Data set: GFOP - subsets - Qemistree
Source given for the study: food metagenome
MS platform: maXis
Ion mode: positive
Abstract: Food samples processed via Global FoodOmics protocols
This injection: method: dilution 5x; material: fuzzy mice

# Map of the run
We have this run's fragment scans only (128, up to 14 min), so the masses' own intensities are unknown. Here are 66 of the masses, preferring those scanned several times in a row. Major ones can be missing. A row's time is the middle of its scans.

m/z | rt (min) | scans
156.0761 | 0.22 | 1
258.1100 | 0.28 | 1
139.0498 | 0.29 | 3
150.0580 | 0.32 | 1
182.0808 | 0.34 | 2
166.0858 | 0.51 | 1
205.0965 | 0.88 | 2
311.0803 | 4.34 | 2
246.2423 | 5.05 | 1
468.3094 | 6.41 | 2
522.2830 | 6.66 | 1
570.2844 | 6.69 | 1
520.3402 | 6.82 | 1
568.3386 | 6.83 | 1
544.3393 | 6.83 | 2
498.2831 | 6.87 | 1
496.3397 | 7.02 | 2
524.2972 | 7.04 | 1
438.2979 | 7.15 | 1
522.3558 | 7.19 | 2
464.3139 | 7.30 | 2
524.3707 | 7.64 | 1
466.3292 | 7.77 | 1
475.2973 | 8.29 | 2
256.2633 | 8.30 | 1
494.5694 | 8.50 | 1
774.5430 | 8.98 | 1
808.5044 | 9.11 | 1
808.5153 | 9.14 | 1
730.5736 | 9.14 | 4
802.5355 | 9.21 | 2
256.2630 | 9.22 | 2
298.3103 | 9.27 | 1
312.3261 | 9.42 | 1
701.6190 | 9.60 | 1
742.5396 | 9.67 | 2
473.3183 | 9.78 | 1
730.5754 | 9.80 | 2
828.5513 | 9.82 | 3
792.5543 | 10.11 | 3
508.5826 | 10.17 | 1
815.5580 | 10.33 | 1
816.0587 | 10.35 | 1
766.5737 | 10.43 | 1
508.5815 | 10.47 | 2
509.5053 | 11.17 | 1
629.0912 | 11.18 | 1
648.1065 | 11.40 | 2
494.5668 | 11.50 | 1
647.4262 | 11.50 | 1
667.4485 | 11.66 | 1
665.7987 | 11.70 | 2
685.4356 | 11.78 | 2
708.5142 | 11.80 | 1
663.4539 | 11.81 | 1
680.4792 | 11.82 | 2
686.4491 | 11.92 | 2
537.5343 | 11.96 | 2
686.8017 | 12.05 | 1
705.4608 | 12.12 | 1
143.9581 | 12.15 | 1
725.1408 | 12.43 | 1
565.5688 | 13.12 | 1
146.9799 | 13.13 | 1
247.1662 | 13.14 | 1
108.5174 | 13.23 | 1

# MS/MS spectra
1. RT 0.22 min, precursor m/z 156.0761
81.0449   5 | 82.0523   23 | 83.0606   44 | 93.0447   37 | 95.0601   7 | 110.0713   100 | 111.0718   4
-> [M+H]+, C6H9N3O2, NC(Cc1cnc[nH]1)C(=O)O, histidine [level 2].
Fragment ions:
  110.0713 C5H8N3+ histidine immonium
  95.0601 C5H7N2+ (CH3NO2 lost)
  93.0447 C5H5N2+ (CH5NO2 lost)
  83.0606 C4H7N2+ from *Cc1cnc[nH]1
  81.0449 C4H5N2+ from *Cc1cnc[nH]1

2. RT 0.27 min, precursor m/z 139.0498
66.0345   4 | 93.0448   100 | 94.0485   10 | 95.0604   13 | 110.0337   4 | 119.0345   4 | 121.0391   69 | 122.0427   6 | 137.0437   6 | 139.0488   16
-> Putatively Urocanic acid (C6H6N2O2, [M+H]+): O=C(O)C=Cc1c[nH]cn1.
Fragment ions:
  121.0391 C6H5N2O+ (H2O lost)
  95.0604 C5H7N2+ (CO2 lost)
  93.0448 C5H5N2+ (CH2O2 lost)
  66.0345 C4H4N+ (C2H3NO2 lost)

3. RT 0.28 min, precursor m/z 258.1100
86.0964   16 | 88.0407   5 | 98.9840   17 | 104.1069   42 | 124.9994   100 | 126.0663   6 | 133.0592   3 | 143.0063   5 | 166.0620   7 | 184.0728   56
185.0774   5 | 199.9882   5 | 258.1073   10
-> Putatively Glycero-3-phosphocholine (C8H20NO6P, [M+H]+): C[N+](C)(C)CCOP(=O)([O-])OCC(O)CO.
Fragment ions:
  258.1073 precursor
  184.0728 C5H15NO4P+ phosphocholine head group
  166.0620 C5H13NO3P+ from *P(=O)([O-])OCC[N+](C)(C)C
  124.9994 C2H6O4P+
  104.1069 C5H14NO+ choline
  98.9840 H4O4P+
  86.0964 C5H12N+

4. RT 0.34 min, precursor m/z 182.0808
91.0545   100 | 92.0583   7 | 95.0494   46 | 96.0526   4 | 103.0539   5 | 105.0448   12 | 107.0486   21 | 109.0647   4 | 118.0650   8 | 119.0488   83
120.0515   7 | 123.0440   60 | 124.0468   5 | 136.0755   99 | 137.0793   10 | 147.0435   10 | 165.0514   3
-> [M+H]+, C9H11NO3, NC(Cc1ccc(O)cc1)C(=O)O, Tyrosine [level 2].
Fragment ions:
  147.0435 C9H7O2+ (H2O + NH3 lost)
  136.0755 C8H10NO+ tyrosine immonium
  123.0440 C7H7O2+ (C2H5NO lost)
  119.0488 C8H7O+ (CH5NO2 lost)
  118.0650 C8H8N+ (CH2O2 + H2O lost)
  109.0647 C7H9O+ from *Cc1ccc(O)cc1
  107.0486 C7H7O+ hydroxybenzyl
  103.0539 C8H7+ (CH5NO3 lost)
  95.0494 C6H7O+ from *c1ccc(O)cc1
  91.0545 C7H7+ benzyl/tropylium

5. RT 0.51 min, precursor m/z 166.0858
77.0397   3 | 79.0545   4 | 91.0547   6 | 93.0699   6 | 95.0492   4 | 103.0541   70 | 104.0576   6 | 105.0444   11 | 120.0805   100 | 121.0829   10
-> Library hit: Phenylalanine; C9H11NO2; [M+H]+; NC(Cc1ccccc1)C(=O)O.
Fragment ions:
  120.0805 C8H10N+ phenylalanine immonium
  103.0541 C8H7+ (CH5NO2 lost)
  95.0492 C6H7O+ (C3H5NO lost)
  93.0699 C7H9+ from *Cc1ccccc1
  91.0547 C7H7+ benzyl/tropylium
  79.0545 C6H7+ from *c1ccccc1

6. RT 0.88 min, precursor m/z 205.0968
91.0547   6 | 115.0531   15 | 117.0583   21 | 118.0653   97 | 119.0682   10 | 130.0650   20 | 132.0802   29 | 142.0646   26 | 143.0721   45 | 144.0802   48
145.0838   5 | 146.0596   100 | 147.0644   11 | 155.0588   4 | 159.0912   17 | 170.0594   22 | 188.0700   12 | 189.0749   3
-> Tryptophan, C11H12N2O2, [M+H]+, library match (level 2). SMILES NC(Cc1c[nH]c2ccccc12)C(=O)O.
Fragment ions:
  188.0700 C11H10NO2+ (NH3 lost)
  170.0594 C11H8NO+ (H2O + NH3 lost)
  159.0912 C10H11N2+ tryptophan immonium
  146.0596 C9H8NO+ (C2H5NO lost)
  144.0802 C10H10N+ (CH3NO2 lost)
  143.0721 C10H9N+•
  142.0646 C10H8N+ (CH5NO2 lost)
  132.0802 C9H10N+ from *Cc1c[nH]c2ccccc12
  130.0650 C9H8N+ indolylmethyl (quinolinium)
  118.0653 C8H8N+ from *c1c[nH]c2ccccc12
  115.0531 C9H7+ (C2H6N2O2 lost)
  91.0547 C7H7+

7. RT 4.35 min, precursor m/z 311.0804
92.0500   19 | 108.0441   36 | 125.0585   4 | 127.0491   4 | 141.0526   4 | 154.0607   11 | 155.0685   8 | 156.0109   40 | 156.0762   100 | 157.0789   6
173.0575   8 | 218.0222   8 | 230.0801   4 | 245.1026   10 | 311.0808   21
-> Likely Sulfadimethoxine, COc1cc(NS(=O)(=O)c2ccc(N)cc2)nc(OC)n1 (C12H14N4O4S, [M+H]+). Estimated probability 0.79. Likely class: Benzene and substituted derivatives.
Fragment ions:
  311.0808 precursor
  245.1026 C12H13N4O2+ (H2O2S lost)
  218.0222 C6H8N3O4S+ from *S(=O)(=O)Nc1cc(OC)nc(OC)n1
  156.0762 C6H10N3O2+ from *Nc1cc(OC)nc(OC)n1
  156.0109 C6H6NO2S+ from *S(=O)(=O)c1ccc(N)cc1
  154.0607 C6H8N3O2+ from *Nc1cc(OC)nc(OC)n1
  108.0441 C6H6NO+
  92.0500 C6H6N+ from *c1ccc(N)cc1
Chance of each structure for C12H14N4O4S [M+H]+:
  79% Sulfadimethoxine, COc1cc(NS(=O)(=O)c2ccc(N)cc2)nc(OC)n1
  9% sulphamoprine, COc1cc(OC)nc(NS(=O)(=O)c2ccc(N)cc2)n1
  5% Sulfadoxine, COc1ncnc(NS(=O)(=O)c2ccc(N)cc2)c1OC
  7% something else

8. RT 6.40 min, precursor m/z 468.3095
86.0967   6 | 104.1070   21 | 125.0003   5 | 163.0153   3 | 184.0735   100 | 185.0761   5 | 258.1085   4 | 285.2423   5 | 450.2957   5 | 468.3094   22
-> [M+H]+ of LPC 14:0, C22H46NO7P (rule-based lipid annotation).
Fragment ions:
  468.3094 precursor
  450.2957 C22H45NO6P+ (H2O lost)
  285.2423 C17H33O3+
  184.0735 C5H15NO4P+
  125.0003 C2H6O4P+
  104.1070 C5H14NO+
  86.0967 C5H12N+

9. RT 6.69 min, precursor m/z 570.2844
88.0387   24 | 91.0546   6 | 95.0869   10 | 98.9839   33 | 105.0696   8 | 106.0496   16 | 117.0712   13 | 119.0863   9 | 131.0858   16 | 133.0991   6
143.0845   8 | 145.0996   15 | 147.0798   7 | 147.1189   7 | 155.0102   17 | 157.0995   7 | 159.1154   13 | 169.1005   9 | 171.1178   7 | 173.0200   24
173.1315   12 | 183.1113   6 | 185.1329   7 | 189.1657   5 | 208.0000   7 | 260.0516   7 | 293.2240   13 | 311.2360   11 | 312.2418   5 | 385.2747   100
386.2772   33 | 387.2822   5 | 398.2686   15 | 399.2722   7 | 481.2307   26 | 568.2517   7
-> Likely the lipid LPS 22:6 (C28H44NO9P, [M+H]+). A better scan would help confirm this. Estimated probability 0.75.
Fragment ions:
  398.2686 C25H36NO3+
  385.2747 C25H37O3+
  311.2360 C22H31O+
  260.0516 C6H15NO8P+
  208.0000 C5H7NO6P+
  185.1329 C14H17+
  173.1315 C13H17+
  173.0200 C3H10O6P+
  169.1005 C13H13+
  155.0102 C3H8O5P+
  147.0798 C10H11O+
  143.0845 C11H11+
  131.0858 C10H11+
  106.0496 C3H8NO3+
  105.0696 C8H9+
  98.9839 H4O4P+
  91.0546 C7H7+
  88.0387 C3H6NO2+

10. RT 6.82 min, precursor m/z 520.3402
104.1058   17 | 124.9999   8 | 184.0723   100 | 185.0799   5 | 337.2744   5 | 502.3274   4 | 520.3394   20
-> Fragments are those of a lysophosphatidylcholine. Mass fits LPC 18:2, C26H50NO7P, as [M+H]+.
Fragment ions:
  520.3394 precursor
  337.2744 C21H37O3+
  185.0799 C9H13O4+
  184.0723 C5H15NO4P+
  124.9999 C2H6O4P+
  104.1058 C5H14NO+

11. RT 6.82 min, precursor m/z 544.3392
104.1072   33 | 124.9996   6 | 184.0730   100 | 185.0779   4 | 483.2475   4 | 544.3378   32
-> Level 3: LPC 20:4 | C28H50NO7P | [M+H]+.
Fragment ions:
  544.3378 precursor
  184.0730 C5H15NO4P+
  124.9996 C2H6O4P+
  104.1072 C5H14NO+

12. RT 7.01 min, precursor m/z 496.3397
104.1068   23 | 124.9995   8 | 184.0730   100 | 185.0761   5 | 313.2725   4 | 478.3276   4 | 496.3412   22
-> Level 3: LPC 16:0 | C24H50NO7P | [M+H]+.
Fragment ions:
  496.3412 precursor
  478.3276 C24H49NO6P+ (H2O lost)
  313.2725 C19H37O3+
  184.0730 C5H15NO4P+
  124.9995 C2H6O4P+
  104.1068 C5H14NO+

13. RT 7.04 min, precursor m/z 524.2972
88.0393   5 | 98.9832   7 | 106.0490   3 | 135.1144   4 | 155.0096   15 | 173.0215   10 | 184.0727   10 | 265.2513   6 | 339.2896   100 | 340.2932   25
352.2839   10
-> C24H46NO9P, [M+H]+: LPS 18:1 or an isomer (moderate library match).
Fragment ions:
  352.2839 C21H38NO3+
  339.2896 C21H39O3+
  265.2513 C18H33O+
  173.0215 C3H10O6P+
  155.0096 C3H8O5P+
  106.0490 C3H8NO3+
  98.9832 H4O4P+
  88.0393 C3H6NO2+

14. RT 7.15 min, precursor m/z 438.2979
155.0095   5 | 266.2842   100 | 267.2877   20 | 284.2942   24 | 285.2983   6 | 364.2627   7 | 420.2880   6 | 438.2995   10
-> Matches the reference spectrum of LPE O-16:1: C21H44NO6P, ion [M+H]+.
Fragment ions:
  438.2995 precursor
  420.2880 C21H43NO5P+ (H2O lost)
  284.2942 C18H38NO+
  266.2842 C18H36N+
  155.0095 C3H8O5P+

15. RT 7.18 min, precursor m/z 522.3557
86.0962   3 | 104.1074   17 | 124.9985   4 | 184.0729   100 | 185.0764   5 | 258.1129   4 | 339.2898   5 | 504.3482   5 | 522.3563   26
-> LPC 18:1, C26H52NO7P, [M+H]+; lysophosphatidylcholine by its class-specific fragments. Double-bond position and branching are not determined.
Fragment ions:
  522.3563 precursor
  339.2898 C21H39O3+
  184.0729 C5H15NO4P+
  104.1074 C5H14NO+

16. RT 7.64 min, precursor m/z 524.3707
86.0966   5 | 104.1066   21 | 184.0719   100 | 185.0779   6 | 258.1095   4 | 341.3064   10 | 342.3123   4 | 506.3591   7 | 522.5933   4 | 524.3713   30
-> [M+H]+ of LPC 18:0, C26H54NO7P (rule-based lipid annotation).
Fragment ions:
  524.3713 precursor
  506.3591 C26H53NO6P+ (H2O lost)
  341.3064 C24H39N+•
  258.1095 C8H21NO6P+
  184.0719 C5H15NO4P+
  104.1066 C5H14NO+
  86.0966 C5H12N+

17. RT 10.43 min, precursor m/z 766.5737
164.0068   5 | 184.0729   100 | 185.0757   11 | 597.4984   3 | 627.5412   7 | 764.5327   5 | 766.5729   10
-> ether phosphatidylcholine; PC O-36:5; C44H80NO7P; [M+H]+.
Fragment ions:
  766.5729 precursor
  184.0729 C5H15NO4P+

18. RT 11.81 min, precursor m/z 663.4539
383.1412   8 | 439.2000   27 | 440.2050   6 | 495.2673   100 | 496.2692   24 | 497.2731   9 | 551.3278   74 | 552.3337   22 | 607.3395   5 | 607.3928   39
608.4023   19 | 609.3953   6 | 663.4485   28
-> [M+H]+, C42H63O4P, CC(C)(C)c1ccc(OP(=O)(Oc2ccc(C(C)(C)C)cc2C(C)(C)C)Oc2ccc(C(C)(C)C)cc2C(C)(C)C)c(C(C)(C)C)c1, Tris(2,4-di-tert-butylphenyl)phosphate [level 2].
Fragment ions:
  663.4485 precursor
  607.3928 C38H56O4P+ (C4H8 lost)
  551.3278 C34H48O4P+
  495.2673 C30H40O4P+
  439.2000 C26H32O4P+
  383.1412 C22H24O4P+

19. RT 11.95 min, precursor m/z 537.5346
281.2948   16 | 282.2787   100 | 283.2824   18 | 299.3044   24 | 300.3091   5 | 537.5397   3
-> [M+H]+ of C34H68N2O2; a weak lead is N-[2-(hexadecanoylamino)ethyl]hexadecanamide, CCCCCCCCCCCCCCCC(=O)NCCNC(=O)CCCCCCCCCCCCCCC or something close to it. Estimated probability 0.68.
Fragment ions:
  537.5397 precursor
  299.3044 C18H39N2O+
  282.2787 C18H36NO+
  281.2948 C18H37N2+

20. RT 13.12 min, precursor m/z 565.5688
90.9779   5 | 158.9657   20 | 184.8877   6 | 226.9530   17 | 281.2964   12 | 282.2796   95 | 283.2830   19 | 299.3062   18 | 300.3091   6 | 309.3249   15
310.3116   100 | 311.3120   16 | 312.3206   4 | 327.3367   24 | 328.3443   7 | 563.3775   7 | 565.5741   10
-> [M+H]+ of C36H72N2O2; a weak lead is N-[2-(hexadecanoylamino)ethyl]octadecanamide, CCCCCCCCCCCCCCCCCC(=O)NCCNC(=O)CCCCCCCCCCCCCCC or something close to it. Estimated probability 0.62.
Fragment ions:
  327.3367 C20H43N2O+
  310.3116 C20H40NO+
  309.3249 C20H41N2+
  299.3062 C18H39N2O+
  282.2796 C18H36NO+

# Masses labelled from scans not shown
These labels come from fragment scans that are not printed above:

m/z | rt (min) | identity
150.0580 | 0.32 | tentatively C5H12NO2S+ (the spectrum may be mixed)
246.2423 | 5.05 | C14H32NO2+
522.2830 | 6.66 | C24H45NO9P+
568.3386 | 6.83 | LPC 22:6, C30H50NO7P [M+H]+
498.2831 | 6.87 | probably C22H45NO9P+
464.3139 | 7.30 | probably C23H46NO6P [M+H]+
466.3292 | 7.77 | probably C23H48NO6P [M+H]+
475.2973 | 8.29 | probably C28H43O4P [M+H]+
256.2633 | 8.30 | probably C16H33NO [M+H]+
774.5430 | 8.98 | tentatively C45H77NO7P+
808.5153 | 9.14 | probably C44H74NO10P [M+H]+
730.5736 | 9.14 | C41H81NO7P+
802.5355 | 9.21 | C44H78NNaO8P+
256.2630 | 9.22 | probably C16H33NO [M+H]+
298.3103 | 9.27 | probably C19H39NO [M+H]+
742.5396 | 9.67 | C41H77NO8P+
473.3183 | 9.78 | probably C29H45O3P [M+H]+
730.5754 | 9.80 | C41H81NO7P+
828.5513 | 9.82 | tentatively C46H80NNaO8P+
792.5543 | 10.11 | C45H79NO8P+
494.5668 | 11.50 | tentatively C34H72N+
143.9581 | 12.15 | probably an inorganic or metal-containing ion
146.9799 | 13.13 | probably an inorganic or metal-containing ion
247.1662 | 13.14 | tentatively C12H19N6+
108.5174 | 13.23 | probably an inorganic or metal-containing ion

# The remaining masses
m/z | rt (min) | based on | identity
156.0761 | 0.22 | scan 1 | putatively histidine, C6H9N3O2 [M+H]+
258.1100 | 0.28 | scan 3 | putatively Glycero-3-phosphocholine, C8H20NO6P [M+H]+
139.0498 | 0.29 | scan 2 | putatively Urocanic acid, C6H6N2O2 [M+H]+
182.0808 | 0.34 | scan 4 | putatively Tyrosine, C9H11NO3 [M+H]+
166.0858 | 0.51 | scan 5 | putatively Phenylalanine, C9H11NO2 [M+H]+
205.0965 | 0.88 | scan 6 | putatively Tryptophan, C11H12N2O2 [M+H]+
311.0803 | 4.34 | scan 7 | likely Sulfadimethoxine, C12H14N4O4S [M+H]+, often an added standard
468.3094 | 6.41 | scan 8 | LPC 14:0, C22H46NO7P [M+H]+
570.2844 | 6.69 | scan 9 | likely LPS 22:6, C28H44NO9P [M+H]+
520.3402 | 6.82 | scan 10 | LPC 18:2, C26H50NO7P [M+H]+
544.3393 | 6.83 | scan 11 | LPC 20:4, C28H50NO7P [M+H]+
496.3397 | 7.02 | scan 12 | LPC 16:0, C24H50NO7P [M+H]+
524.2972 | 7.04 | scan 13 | tentatively LPS 18:1 or an isomer, C24H46NO9P [M+H]+
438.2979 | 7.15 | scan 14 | putatively LPE O-16:1, C21H44NO6P [M+H]+
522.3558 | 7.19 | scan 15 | LPC 18:1, C26H52NO7P [M+H]+
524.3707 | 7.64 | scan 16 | LPC 18:0, C26H54NO7P [M+H]+
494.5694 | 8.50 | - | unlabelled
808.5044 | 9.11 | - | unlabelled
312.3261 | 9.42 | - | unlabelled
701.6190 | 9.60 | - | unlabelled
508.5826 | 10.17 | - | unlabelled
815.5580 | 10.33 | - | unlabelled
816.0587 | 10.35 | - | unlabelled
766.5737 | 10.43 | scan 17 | PC O-36:5, C44H80NO7P [M+H]+
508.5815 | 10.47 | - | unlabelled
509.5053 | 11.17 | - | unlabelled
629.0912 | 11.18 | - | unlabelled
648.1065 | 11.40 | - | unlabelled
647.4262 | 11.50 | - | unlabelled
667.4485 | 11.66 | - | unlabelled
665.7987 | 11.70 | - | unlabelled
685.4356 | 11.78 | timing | probably [M+Na]+ of the molecule that gives 663.4539 (putatively Tris(2,4-di-tert-butylphenyl)phosphate), usually a lab contaminant
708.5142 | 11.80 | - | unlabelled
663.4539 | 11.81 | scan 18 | putatively Tris(2,4-di-tert-butylphenyl)phosphate, C42H63O4P [M+H]+, usually a lab contaminant
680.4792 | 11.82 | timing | probably [M+NH4]+ of the molecule that gives 663.4539 (putatively Tris(2,4-di-tert-butylphenyl)phosphate), usually a lab contaminant
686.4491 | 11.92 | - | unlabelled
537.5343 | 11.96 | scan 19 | tentatively N-[2-(hexadecanoylamino)ethyl]hexadecanamide or an isomer, C34H68N2O2 [M+H]+, usually a lab contaminant
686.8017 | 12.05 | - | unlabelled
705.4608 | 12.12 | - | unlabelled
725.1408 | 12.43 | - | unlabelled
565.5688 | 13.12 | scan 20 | tentatively N-[2-(hexadecanoylamino)ethyl]octadecanamide or an isomer, C36H72N2O2 [M+H]+, usually a lab contaminant

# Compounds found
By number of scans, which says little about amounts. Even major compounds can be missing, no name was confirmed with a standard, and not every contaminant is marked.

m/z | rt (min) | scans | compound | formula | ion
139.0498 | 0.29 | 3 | putatively Urocanic acid | C6H6N2O2 | [M+H]+
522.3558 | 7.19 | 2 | LPC 18:1 | C26H52NO7P | [M+H]+
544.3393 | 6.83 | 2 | LPC 20:4 | C28H50NO7P | [M+H]+
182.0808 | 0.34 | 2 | putatively Tyrosine | C9H11NO3 | [M+H]+
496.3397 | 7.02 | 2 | LPC 16:0 | C24H50NO7P | [M+H]+
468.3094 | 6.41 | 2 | LPC 14:0 | C22H46NO7P | [M+H]+
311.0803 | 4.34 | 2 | likely Sulfadimethoxine, often an added standard | C12H14N4O4S | [M+H]+
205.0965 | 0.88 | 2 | putatively Tryptophan | C11H12N2O2 | [M+H]+
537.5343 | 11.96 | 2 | tentatively N-[2-(hexadecanoylamino)ethyl]hexadecanamide or an isomer, usually a lab contaminant | C34H68N2O2 | [M+H]+
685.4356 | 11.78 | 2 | putatively Tris(2,4-di-tert-butylphenyl)phosphate, usually a lab contaminant | C42H63O4P | probably [M+Na]+
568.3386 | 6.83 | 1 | LPC 22:6 | C30H50NO7P | [M+H]+
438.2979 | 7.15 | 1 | putatively LPE O-16:1 | C21H44NO6P | [M+H]+
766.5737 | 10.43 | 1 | PC O-36:5 | C44H80NO7P | [M+H]+
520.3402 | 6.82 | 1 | LPC 18:2 | C26H50NO7P | [M+H]+
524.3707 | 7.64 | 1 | LPC 18:0 | C26H54NO7P | [M+H]+
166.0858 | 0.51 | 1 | putatively Phenylalanine | C9H11NO2 | [M+H]+
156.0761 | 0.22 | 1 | putatively histidine | C6H9N3O2 | [M+H]+
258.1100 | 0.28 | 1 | putatively Glycero-3-phosphocholine | C8H20NO6P | [M+H]+
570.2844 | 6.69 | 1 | likely LPS 22:6 | C28H44NO9P | [M+H]+
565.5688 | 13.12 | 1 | tentatively N-[2-(hexadecanoylamino)ethyl]octadecanamide or an isomer, usually a lab contaminant | C36H72N2O2 | [M+H]+
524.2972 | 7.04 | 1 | tentatively LPS 18:1 or an isomer | C24H46NO9P | [M+H]+